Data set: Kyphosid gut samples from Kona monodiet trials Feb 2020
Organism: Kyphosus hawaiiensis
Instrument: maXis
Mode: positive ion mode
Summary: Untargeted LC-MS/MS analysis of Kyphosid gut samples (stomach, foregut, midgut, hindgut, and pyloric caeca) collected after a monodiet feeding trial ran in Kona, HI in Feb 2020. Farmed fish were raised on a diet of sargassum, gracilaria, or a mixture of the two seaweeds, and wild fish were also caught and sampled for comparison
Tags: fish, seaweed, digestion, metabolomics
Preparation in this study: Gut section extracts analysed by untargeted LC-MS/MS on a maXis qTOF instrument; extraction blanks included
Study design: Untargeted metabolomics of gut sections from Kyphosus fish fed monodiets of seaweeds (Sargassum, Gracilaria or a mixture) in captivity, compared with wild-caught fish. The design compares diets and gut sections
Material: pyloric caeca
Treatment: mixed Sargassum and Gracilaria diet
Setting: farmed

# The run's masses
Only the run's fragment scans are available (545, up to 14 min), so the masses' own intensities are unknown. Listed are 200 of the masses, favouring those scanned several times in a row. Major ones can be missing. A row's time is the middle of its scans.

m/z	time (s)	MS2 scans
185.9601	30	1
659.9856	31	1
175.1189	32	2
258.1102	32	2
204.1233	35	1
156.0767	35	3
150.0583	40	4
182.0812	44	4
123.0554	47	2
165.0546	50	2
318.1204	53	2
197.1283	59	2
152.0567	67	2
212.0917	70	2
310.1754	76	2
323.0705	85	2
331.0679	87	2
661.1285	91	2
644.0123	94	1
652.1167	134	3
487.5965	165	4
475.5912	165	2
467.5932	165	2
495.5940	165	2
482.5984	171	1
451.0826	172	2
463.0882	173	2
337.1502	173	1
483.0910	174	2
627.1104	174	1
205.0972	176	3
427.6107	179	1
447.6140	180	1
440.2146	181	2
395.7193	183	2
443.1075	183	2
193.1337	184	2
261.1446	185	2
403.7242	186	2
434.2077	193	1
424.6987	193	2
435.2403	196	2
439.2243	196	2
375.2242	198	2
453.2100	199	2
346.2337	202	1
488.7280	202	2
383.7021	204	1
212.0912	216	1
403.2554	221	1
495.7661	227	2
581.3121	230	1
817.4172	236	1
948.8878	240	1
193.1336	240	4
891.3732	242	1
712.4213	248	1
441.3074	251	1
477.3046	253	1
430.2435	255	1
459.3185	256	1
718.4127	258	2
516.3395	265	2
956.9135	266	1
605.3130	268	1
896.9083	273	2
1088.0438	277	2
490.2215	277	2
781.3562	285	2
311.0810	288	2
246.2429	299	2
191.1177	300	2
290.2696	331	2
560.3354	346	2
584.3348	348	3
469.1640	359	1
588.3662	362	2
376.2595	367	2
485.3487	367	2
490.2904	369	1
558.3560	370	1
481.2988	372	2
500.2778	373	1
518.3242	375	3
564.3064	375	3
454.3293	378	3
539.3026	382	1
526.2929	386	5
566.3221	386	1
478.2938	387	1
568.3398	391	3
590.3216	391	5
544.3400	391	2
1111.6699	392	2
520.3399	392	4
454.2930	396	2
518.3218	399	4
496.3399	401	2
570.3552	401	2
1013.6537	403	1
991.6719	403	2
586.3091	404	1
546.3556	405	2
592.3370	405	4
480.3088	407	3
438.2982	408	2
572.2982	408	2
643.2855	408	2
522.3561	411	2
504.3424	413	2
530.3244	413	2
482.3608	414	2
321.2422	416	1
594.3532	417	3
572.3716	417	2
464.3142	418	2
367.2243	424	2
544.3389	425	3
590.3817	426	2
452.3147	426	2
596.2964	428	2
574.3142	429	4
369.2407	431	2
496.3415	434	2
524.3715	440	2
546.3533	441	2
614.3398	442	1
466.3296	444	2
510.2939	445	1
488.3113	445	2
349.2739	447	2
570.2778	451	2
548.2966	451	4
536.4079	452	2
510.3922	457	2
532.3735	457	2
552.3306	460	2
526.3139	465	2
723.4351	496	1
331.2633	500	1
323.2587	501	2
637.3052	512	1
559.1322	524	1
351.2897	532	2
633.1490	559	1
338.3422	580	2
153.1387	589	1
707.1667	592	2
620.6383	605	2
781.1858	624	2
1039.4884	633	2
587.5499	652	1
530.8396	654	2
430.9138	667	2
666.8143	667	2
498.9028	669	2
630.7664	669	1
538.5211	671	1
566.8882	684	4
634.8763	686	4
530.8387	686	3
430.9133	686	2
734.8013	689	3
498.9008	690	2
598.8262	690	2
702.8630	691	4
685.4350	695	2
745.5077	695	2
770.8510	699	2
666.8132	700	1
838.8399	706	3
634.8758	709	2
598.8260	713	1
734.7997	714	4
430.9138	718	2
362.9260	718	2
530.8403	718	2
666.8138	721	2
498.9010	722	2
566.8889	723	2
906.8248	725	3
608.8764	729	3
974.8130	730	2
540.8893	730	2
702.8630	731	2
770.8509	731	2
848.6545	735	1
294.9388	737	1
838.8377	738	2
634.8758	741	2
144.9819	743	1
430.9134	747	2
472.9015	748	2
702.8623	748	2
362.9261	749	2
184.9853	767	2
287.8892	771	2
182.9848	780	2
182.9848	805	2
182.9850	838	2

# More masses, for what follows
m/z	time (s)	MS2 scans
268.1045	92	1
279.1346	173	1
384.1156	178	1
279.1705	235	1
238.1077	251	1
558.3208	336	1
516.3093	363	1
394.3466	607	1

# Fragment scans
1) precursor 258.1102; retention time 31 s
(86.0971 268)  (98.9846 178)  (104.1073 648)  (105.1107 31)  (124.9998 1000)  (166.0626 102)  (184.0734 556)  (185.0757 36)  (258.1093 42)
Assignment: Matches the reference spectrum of Glycero-3-phosphocholine. Formula C8H20NO6P, ion [M+H]+, structure C[N+](C)(C)CCOP(=O)([O-])OCC(O)CO.
Annotated peaks:
86.0971 = C5H12N+
98.9846 = H4O4P+
104.1073 = C5H14NO+ choline
124.9998 = C2H6O4P+
166.0626 = C5H13NO3P+ loss of C3H8O3
184.0734 = C5H15NO4P+ phosphocholine head group
258.1093 = C8H21NO6P+ (precursor)

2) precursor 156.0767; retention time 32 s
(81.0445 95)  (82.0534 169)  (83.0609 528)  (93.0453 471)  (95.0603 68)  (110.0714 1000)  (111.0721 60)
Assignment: Level 2: histidine | C6H9N3O2 | [M+H]+ | NC(Cc1cnc[nH]1)C(=O)O.
Annotated peaks:
81.0445 = C4H5N2+ loss of C2H5NO2
83.0609 = C4H7N2+ loss of C2H3NO2
93.0453 = C5H5N2+ loss of CH5NO2
95.0603 = C5H7N2+ loss of CH3NO2
110.0714 = C5H8N3+ histidine immonium

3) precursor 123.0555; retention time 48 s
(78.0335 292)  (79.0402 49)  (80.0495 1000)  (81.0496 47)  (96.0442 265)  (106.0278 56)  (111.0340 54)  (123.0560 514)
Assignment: Best structure, with high confidence: Nicotinamide, NC(=O)c1cccnc1 (C6H6N2O, [M+H]+). Confidence 0.91.
Annotated peaks:
78.0335 = C5H4N+ loss of CH3NO
80.0495 = C5H6N+ loss of HNCO
96.0442 = C5H6NO+ loss of HCN
123.0560 = C6H7N2O+ (precursor)
Candidates for C6H6N2O [M+H]+, with the chance of each:
Nicotinamide, NC(=O)c1cccnc1 0.91
not listed 0.09

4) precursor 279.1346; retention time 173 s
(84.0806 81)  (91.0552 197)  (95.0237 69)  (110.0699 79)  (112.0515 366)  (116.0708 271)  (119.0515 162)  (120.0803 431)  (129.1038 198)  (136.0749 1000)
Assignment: Tentatively tyrosyl-proline, NC(Cc1ccc(O)cc1)C(=O)N1CCCC1C(=O)O or a related isomer (C14H18N2O4, [M+H]+).

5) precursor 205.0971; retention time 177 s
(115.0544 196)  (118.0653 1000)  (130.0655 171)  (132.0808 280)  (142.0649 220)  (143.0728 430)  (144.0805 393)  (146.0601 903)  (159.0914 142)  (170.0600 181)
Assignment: Level 2: Tryptophan | C11H12N2O2 | [M+H]+ | NC(Cc1c[nH]c2ccccc12)C(=O)O.
Annotated peaks:
115.0544 = C9H7+ loss of C2H6N2O2
118.0653 = C8H8N+ loss of C3H5NO2
130.0655 = C9H8N+ indolylmethyl (quinolinium)
132.0808 = C9H10N+ loss of C2H3NO2
142.0649 = C10H8N+ loss of CH5NO2
143.0728 = C10H9N+•
144.0805 = C10H10N+ loss of CH3NO2
146.0601 = C9H8NO+ loss of C2H5NO
159.0914 = C10H11N2+ tryptophan immonium
170.0600 = C11H8NO+ loss of H2O + NH3

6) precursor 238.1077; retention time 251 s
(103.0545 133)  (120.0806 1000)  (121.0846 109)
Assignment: Best structure, with high confidence: N-lactoyl-phenylalanine, CC(O)C(=O)NC(Cc1ccccc1)C(=O)O (C12H15NO4, [M+H]+). Confidence 0.93.
Annotated peaks:
103.0545 = C8H7+
120.0806 = C8H10N+ phenylalanine immonium
Candidates for C12H15NO4 [M+H]+, with the chance of each:
N-lactoyl-phenylalanine, CC(O)C(=O)NC(Cc1ccccc1)C(=O)O 0.93
not listed 0.07

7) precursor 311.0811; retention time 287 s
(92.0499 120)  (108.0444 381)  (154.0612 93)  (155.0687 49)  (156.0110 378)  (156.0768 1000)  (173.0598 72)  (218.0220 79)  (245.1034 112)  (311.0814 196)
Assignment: [M+H]+ of C12H14N4O4S, probably Sulfadimethoxine, COc1cc(NS(=O)(=O)c2ccc(N)cc2)nc(OC)n1. Confidence 0.79. Likely class: Benzene and substituted derivatives.
Annotated peaks:
92.0499 = C6H6N+
108.0444 = C6H6NO+
154.0612 = C6H8N3O2+
156.0110 = C6H6NO2S+
156.0768 = C6H10N3O2+
245.1034 = C12H13N4O2+ loss of H2O2S
311.0814 = C12H15N4O4S+ (precursor)
Candidates for C12H14N4O4S [M+H]+, with the chance of each:
Sulfadimethoxine, COc1cc(NS(=O)(=O)c2ccc(N)cc2)nc(OC)n1 0.79
sulphamoprine, COc1cc(OC)nc(NS(=O)(=O)c2ccc(N)cc2)n1 0.09
Sulfadoxine, COc1ncnc(NS(=O)(=O)c2ccc(N)cc2)c1OC 0.05
not listed 0.07

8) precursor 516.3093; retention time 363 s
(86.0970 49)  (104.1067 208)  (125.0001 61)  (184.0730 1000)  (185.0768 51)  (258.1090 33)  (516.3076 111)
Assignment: Level 3: LPC 18:4 | C26H46NO7P | [M+H]+. The chain is known only by its carbons and double bonds.
Annotated peaks:
86.0970 = C5H12N+
104.1067 = C5H14NO+
125.0001 = C2H6O4P+
184.0730 = C5H15NO4P+
516.3076 = C26H47NO7P+ (precursor)

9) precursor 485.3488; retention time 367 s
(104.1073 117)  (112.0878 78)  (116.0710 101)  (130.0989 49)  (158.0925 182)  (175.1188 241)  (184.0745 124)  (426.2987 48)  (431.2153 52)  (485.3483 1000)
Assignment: Tentative: FA 22:6 amide of arginine (C28H44N4O3, [M+H]+). Double-bond position and branching are not determined.
Annotated peaks:
112.0878 = C5H10N3+
116.0710 = C5H10NO2+
158.0925 = C6H12N3O2+
175.1188 = C6H15N4O2+
426.2987 = C25H38N4O2+•
485.3483 = C28H45N4O3+ (precursor)

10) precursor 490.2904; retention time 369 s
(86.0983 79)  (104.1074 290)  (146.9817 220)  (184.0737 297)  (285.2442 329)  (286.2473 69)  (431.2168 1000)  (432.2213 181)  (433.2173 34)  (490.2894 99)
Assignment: Tentatively the lipid LPC 14:0 (C22H46NO7P, [M+Na]+). Confidence 0.69.
Annotated peaks:
104.1074 = C5H14NO+
146.9817 = C2H5NaO4P+
431.2168 = C19H37NaO7P+ loss of C3H9N
490.2894 = C22H46NNaO7P+ (precursor)

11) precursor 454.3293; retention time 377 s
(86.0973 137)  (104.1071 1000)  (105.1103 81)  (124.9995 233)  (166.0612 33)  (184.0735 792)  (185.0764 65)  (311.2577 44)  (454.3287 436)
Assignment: Likely the lipid LPC O-14:0 (C22H48NO6P, [M+H]+). Confidence 0.80.
Annotated peaks:
86.0973 = C5H12N+
104.1071 = C5H14NO+
124.9995 = C2H6O4P+
184.0735 = C5H15NO4P+
311.2577 = C19H35O3+
454.3287 = C22H49NO6P+ (precursor)

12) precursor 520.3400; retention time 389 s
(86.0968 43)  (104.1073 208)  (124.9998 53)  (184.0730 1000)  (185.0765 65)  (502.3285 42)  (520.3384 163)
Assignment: LPC 18:2, C26H50NO7P, [M+H]+; lysophosphatidylcholine by its class-specific fragments. Double-bond position and branching are not determined.
Annotated peaks:
86.0968 = C5H12N+
104.1073 = C5H14NO+
124.9998 = C2H6O4P+
184.0730 = C5H15NO4P+
502.3285 = C26H49NO6P+ loss of H2O
520.3384 = C26H51NO7P+ (precursor)

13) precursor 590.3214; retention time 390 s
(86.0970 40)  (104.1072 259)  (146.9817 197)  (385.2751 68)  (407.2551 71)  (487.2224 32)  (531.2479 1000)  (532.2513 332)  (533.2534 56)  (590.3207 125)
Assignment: Tentatively the lipid LPC 22:6 (C30H50NO7P, [M+Na]+). Confidence 0.63.
Annotated peaks:
86.0970 = C5H12N+
104.1072 = C5H14NO+
146.9817 = C2H5NaO4P+
385.2751 = C25H37O3+
531.2479 = C27H41NaO7P+ loss of C3H9N
590.3207 = C30H50NNaO7P+ (precursor)

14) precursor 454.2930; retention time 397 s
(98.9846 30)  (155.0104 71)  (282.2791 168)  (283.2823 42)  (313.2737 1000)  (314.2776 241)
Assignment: Level 3: LPE 16:0 | C21H44NO7P | [M+H]+. Branching and the place of the chain on the backbone are not determined.
Annotated peaks:
155.0104 = C3H8O5P+
282.2791 = C18H36NO+
313.2737 = C19H37O3+

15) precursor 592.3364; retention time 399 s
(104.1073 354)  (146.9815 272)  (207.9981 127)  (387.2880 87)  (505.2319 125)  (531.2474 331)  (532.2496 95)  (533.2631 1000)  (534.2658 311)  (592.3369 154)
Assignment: Likely the lipid LPC 22:5 (C30H52NO7P, [M+Na]+). Confidence 0.80.
Annotated peaks:
104.1073 = C5H14NO+
146.9815 = C2H5NaO4P+
207.9981 = C3H8NNaO6P+
387.2880 = C23H40NaO3+
505.2319 = C25H39NaO7P+ loss of C5H13N
533.2631 = C27H43NaO7P+ loss of C3H9N
592.3369 = C30H52NNaO7P+ (precursor)

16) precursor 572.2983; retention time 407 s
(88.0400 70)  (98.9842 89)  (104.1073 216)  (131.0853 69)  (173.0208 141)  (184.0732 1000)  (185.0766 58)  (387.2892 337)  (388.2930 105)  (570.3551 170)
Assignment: Tentatively the lipid LPS 22:5 (C28H46NO9P, [M+H]+). Confidence 0.55.
Annotated peaks:
88.0400 = C3H6NO2+
98.9842 = H4O4P+
104.1073 = C5H14NO+
131.0853 = C10H11+
173.0208 = C3H10O6P+
184.0732 = C5H15NO4P+
387.2892 = C25H39O3+

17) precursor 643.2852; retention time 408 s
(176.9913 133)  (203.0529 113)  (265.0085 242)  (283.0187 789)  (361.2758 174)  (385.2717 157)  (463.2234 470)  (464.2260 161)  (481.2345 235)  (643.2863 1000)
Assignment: Tentatively the lipid LPI 20:4 (C29H49O12P, [M+Na]+). Confidence 0.56.
Annotated peaks:
203.0529 = C6H12NaO6+
265.0085 = C6H11NaO8P+
283.0187 = C6H13NaO9P+
463.2234 = C23H37NaO6P+
481.2345 = C23H39NaO7P+
643.2863 = C29H49NaO12P+ (precursor)

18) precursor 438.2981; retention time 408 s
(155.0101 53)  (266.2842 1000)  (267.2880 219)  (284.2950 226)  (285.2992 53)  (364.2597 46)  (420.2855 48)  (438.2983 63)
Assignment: LPE O-16:1, C21H44NO6P, [M+H]+ (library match).
Annotated peaks:
155.0101 = C3H8O5P+
266.2842 = C18H36N+
284.2950 = C18H38NO+
438.2983 = C21H45NO6P+ (precursor)

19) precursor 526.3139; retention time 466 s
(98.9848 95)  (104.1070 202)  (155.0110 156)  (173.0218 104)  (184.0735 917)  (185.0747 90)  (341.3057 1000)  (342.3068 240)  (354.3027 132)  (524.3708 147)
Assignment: Tentatively the lipid LPS 18:0 (C24H48NO9P, [M+H]+). Confidence 0.58.
Annotated peaks:
98.9848 = H4O4P+
104.1070 = C5H14NO+
155.0110 = C3H8O5P+
173.0218 = C3H10O6P+
184.0735 = C5H15NO4P+
341.3057 = C21H41O3+

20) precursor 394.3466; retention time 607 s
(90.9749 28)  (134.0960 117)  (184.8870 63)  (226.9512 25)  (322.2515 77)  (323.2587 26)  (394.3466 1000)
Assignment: [M+H]+ of C28H43N; best candidate, uncertain: DODPA, CC(C)(C)CC(C)(C)c1ccc(Nc2ccc(C(C)(C)CC(C)(C)C)cc2)cc1.

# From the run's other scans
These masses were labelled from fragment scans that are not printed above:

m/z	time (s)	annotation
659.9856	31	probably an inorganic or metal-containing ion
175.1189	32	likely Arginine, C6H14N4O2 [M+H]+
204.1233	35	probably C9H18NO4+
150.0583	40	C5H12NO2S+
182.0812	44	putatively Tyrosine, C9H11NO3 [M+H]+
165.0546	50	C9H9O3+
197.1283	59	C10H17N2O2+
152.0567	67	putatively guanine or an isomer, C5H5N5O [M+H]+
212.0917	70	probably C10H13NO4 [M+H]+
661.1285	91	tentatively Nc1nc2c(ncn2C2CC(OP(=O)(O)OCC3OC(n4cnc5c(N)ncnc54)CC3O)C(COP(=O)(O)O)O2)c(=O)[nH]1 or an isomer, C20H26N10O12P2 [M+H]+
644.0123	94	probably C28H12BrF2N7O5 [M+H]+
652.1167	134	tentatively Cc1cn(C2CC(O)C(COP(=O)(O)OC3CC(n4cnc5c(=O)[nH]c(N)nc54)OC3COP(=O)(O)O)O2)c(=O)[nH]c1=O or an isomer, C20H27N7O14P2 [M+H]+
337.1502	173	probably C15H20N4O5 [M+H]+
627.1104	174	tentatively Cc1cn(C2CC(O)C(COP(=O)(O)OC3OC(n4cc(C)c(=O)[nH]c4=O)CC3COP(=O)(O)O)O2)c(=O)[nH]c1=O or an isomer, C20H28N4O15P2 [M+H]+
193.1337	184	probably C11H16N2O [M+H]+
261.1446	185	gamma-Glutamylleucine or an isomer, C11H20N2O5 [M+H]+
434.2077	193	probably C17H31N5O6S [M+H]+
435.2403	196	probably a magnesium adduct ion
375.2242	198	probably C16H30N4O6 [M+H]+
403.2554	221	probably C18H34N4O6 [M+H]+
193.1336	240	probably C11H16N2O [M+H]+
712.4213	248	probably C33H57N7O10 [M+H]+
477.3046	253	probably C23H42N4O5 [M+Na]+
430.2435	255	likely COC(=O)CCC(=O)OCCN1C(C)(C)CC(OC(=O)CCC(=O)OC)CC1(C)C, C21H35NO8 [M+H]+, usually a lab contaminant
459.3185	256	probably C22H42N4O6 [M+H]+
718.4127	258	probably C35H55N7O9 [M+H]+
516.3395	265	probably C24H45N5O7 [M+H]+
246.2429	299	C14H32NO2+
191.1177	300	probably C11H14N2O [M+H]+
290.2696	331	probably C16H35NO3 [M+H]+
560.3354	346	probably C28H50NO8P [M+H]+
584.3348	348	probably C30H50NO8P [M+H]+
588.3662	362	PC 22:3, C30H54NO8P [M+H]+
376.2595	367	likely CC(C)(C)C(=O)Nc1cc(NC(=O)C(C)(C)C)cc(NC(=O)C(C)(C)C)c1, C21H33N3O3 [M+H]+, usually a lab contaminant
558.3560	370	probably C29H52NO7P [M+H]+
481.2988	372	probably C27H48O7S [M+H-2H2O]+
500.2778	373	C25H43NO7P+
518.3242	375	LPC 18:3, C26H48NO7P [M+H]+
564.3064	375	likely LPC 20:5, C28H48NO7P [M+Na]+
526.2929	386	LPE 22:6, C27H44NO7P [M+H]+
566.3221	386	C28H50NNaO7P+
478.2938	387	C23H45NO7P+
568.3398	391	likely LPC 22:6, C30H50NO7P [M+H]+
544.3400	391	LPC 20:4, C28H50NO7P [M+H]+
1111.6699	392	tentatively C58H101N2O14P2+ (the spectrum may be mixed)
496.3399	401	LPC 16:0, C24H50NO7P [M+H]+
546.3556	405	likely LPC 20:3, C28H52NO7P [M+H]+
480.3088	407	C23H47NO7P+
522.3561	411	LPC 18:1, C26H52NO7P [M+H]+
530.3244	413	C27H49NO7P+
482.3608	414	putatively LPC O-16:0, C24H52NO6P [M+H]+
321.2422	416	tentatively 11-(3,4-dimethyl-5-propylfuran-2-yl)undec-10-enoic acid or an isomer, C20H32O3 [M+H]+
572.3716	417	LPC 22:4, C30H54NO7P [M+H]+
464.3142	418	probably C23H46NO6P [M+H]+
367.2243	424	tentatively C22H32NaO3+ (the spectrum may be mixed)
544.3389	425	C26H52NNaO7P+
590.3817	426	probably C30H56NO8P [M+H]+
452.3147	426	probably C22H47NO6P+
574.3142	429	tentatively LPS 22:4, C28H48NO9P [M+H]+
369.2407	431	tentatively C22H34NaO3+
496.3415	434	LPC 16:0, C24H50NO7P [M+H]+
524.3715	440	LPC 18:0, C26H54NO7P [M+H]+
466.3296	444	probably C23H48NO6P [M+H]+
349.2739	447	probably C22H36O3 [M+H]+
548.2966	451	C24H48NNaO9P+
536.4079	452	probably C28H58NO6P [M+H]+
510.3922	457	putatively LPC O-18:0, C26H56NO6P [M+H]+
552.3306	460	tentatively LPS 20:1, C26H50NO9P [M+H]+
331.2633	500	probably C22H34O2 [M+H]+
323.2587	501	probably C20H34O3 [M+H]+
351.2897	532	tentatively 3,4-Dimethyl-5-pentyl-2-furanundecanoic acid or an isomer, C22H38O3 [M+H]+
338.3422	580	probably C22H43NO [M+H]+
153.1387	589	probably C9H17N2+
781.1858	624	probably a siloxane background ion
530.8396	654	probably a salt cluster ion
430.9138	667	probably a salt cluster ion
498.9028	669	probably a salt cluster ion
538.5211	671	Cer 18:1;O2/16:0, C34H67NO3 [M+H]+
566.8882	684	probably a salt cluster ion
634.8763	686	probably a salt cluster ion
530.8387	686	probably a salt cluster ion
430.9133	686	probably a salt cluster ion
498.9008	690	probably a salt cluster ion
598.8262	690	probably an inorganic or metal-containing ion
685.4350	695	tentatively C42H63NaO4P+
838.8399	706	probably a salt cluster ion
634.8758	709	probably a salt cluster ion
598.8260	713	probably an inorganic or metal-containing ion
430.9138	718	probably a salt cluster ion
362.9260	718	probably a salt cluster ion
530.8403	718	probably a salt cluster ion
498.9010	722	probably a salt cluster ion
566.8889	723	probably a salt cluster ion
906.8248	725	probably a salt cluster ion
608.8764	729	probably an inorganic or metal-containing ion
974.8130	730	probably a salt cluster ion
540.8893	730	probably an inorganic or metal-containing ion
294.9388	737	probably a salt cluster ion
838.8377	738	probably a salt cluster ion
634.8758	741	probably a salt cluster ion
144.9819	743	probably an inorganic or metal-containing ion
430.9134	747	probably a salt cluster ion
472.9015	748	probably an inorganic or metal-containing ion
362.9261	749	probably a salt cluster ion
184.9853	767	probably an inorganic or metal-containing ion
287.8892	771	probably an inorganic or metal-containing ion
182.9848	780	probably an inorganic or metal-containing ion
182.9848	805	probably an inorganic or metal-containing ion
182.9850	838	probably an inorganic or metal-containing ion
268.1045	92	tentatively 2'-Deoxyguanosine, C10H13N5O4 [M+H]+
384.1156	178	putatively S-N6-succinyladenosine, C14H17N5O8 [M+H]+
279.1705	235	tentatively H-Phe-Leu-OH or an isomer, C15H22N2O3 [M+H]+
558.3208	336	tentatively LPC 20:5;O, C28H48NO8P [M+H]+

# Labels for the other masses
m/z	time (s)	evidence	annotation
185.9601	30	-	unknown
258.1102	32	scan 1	putatively Glycero-3-phosphocholine, C8H20NO6P [M+H]+
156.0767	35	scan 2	putatively histidine, C6H9N3O2 [M+H]+
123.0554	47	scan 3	Nicotinamide, C6H6N2O [M+H]+
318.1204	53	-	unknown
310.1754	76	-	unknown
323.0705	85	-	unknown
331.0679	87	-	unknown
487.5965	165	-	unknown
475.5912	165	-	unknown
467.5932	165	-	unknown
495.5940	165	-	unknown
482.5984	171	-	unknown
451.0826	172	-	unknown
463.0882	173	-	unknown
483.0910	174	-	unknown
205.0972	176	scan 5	putatively Tryptophan, C11H12N2O2 [M+H]+
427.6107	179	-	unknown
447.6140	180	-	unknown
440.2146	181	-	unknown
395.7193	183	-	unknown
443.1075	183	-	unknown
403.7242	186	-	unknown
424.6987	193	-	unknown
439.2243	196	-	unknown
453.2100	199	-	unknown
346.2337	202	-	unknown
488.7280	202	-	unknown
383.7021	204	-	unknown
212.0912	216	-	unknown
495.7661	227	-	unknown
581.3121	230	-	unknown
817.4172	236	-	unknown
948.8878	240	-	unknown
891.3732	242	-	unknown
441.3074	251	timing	probably [M+H-H2O]+ of the molecule that gives 459.3185 (C22H42N4O6)
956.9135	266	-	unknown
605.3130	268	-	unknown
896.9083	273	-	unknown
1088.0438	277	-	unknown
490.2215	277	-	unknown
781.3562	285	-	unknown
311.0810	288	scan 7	likely Sulfadimethoxine, C12H14N4O4S [M+H]+, often an added standard
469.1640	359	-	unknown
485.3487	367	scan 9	tentatively FA 22:6 amide of arginine or an isomer, C28H44N4O3 [M+H]+
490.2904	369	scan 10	tentatively LPC 14:0, C22H46NO7P [M+Na]+
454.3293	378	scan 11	likely LPC O-14:0, C22H48NO6P [M+H]+
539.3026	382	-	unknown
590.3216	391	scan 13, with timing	probably [M+Na]+ of the molecule that gives 568.3398 (likely LPC 22:6)
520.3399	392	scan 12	LPC 18:2, C26H50NO7P [M+H]+
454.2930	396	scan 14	LPE 16:0, C21H44NO7P [M+H]+
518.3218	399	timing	probably [M+Na]+ of the molecule that gives 496.3399 (LPC 16:0)
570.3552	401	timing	probably [M+H]+ of the molecule that gives 592.3370 (likely LPC 22:5)
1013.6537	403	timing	probably [2M+Na]+ of the molecule that gives 496.3399 (LPC 16:0)
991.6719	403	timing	probably [2M+H]+ of the molecule that gives 496.3399 (LPC 16:0)
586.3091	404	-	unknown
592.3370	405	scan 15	likely LPC 22:5, C30H52NO7P [M+Na]+
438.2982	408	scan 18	putatively LPE O-16:1, C21H44NO6P [M+H]+
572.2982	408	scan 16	tentatively LPS 22:5, C28H46NO9P [M+H]+
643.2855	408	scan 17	tentatively LPI 20:4, C29H49O12P [M+Na]+
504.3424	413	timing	probably [M+Na]+ of the molecule that gives 482.3608 (putatively LPC O-16:0)
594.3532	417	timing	probably [M+Na]+ of the molecule that gives 572.3716 (LPC 22:4)
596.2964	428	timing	probably [M+Na]+ of the molecule that gives 574.3142 (tentatively LPS 22:4)
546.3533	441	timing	probably [M+Na]+ of the molecule that gives 524.3715 (LPC 18:0)
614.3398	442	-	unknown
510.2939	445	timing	probably [M+2Na-H]+ of the molecule that gives 466.3296 (C23H48NO6P)
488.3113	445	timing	probably [M+Na]+ of the molecule that gives 466.3296 (C23H48NO6P)
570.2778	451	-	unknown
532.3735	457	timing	probably [M+Na]+ of the molecule that gives 510.3922 (putatively LPC O-18:0)
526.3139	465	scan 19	tentatively LPS 18:0, C24H48NO9P [M+H]+
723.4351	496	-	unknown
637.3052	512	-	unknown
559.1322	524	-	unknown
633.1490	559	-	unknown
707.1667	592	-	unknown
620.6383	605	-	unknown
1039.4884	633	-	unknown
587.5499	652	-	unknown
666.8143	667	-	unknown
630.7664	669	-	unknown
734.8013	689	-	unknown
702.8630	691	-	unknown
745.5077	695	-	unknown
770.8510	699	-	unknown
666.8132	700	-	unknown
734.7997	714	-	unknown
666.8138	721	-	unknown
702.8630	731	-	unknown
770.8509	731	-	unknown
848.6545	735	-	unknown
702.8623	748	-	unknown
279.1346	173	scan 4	tentatively tyrosyl-proline or an isomer, C14H18N2O4 [M+H]+
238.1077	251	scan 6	N-lactoyl-phenylalanine, C12H15NO4 [M+H]+
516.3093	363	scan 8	LPC 18:4, C26H46NO7P [M+H]+
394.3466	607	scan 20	tentatively DODPA, C28H43N [M+H]+, usually a lab contaminant

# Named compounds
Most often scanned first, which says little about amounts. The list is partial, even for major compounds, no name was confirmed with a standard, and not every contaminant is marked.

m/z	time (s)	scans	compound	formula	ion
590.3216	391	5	likely LPC 22:6	C30H50NO7P	probably [M+Na]+
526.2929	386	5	LPE 22:6	C27H44NO7P	[M+H]+
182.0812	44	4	putatively Tyrosine	C9H11NO3	[M+H]+
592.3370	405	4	likely LPC 22:5	C30H52NO7P	[M+Na]+
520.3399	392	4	LPC 18:2	C26H50NO7P	[M+H]+
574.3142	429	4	tentatively LPS 22:4	C28H48NO9P	[M+H]+
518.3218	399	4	LPC 16:0	C24H50NO7P	probably [M+Na]+
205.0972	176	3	putatively Tryptophan	C11H12N2O2	[M+H]+
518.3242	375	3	LPC 18:3	C26H48NO7P	[M+H]+
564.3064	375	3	likely LPC 20:5	C28H48NO7P	[M+Na]+
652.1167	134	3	tentatively Cc1cn(C2CC(O)C(COP(=O)(O)OC3CC(n4cnc5c(=O)[nH]c(N)nc54)OC3COP(=O)(O)O)O2)c(=O)[nH]c1=O or an isomer	C20H27N7O14P2	[M+H]+
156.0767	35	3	putatively histidine	C6H9N3O2	[M+H]+
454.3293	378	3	likely LPC O-14:0	C22H48NO6P	[M+H]+
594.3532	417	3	LPC 22:4	C30H54NO7P	probably [M+Na]+
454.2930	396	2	LPE 16:0	C21H44NO7P	[M+H]+
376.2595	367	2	likely CC(C)(C)C(=O)Nc1cc(NC(=O)C(C)(C)C)cc(NC(=O)C(C)(C)C)c1, usually a lab contaminant	C21H33N3O3	[M+H]+
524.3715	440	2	LPC 18:0	C26H54NO7P	[M+H]+
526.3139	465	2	tentatively LPS 18:0	C24H48NO9P	[M+H]+
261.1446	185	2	gamma-Glutamylleucine or an isomer	C11H20N2O5	[M+H]+
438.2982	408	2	putatively LPE O-16:1	C21H44NO6P	[M+H]+
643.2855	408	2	tentatively LPI 20:4	C29H49O12P	[M+Na]+
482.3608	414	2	putatively LPC O-16:0	C24H52NO6P	[M+H]+
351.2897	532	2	tentatively 3,4-Dimethyl-5-pentyl-2-furanundecanoic acid or an isomer	C22H38O3	[M+H]+
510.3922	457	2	putatively LPC O-18:0	C26H56NO6P	[M+H]+
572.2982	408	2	tentatively LPS 22:5	C28H46NO9P	[M+H]+
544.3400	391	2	LPC 20:4	C28H50NO7P	[M+H]+
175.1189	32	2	likely Arginine	C6H14N4O2	[M+H]+
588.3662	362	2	PC 22:3	C30H54NO8P	[M+H]+
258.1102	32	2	putatively Glycero-3-phosphocholine	C8H20NO6P	[M+H]+
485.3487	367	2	tentatively FA 22:6 amide of arginine or an isomer	C28H44N4O3	[M+H]+
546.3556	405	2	likely LPC 20:3	C28H52NO7P	[M+H]+
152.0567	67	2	putatively guanine or an isomer	C5H5N5O	[M+H]+
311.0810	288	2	likely Sulfadimethoxine, often an added standard	C12H14N4O4S	[M+H]+
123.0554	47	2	Nicotinamide	C6H6N2O	[M+H]+
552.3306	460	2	tentatively LPS 20:1	C26H50NO9P	[M+H]+
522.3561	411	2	LPC 18:1	C26H52NO7P	[M+H]+
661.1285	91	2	tentatively Nc1nc2c(ncn2C2CC(OP(=O)(O)OCC3OC(n4cnc5c(N)ncnc54)CC3O)C(COP(=O)(O)O)O2)c(=O)[nH]1 or an isomer	C20H26N10O12P2	[M+H]+
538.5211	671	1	Cer 18:1;O2/16:0	C34H67NO3	[M+H]+
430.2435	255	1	likely COC(=O)CCC(=O)OCCN1C(C)(C)CC(OC(=O)CCC(=O)OC)CC1(C)C, usually a lab contaminant	C21H35NO8	[M+H]+
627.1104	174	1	tentatively Cc1cn(C2CC(O)C(COP(=O)(O)OC3OC(n4cc(C)c(=O)[nH]c4=O)CC3COP(=O)(O)O)O2)c(=O)[nH]c1=O or an isomer	C20H28N4O15P2	[M+H]+
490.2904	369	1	tentatively LPC 14:0	C22H46NO7P	[M+Na]+
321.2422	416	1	tentatively 11-(3,4-dimethyl-5-propylfuran-2-yl)undec-10-enoic acid or an isomer	C20H32O3	[M+H]+
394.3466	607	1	tentatively DODPA, usually a lab contaminant	C28H43N	[M+H]+
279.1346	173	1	tentatively tyrosyl-proline or an isomer	C14H18N2O4	[M+H]+
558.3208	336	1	tentatively LPC 20:5;O	C28H48NO8P	[M+H]+
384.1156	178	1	putatively S-N6-succinyladenosine	C14H17N5O8	[M+H]+
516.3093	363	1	LPC 18:4	C26H46NO7P	[M+H]+
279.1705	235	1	tentatively H-Phe-Leu-OH or an isomer	C15H22N2O3	[M+H]+
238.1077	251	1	N-lactoyl-phenylalanine	C12H15NO4	[M+H]+
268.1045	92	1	tentatively 2'-Deoxyguanosine	C10H13N5O4	[M+H]+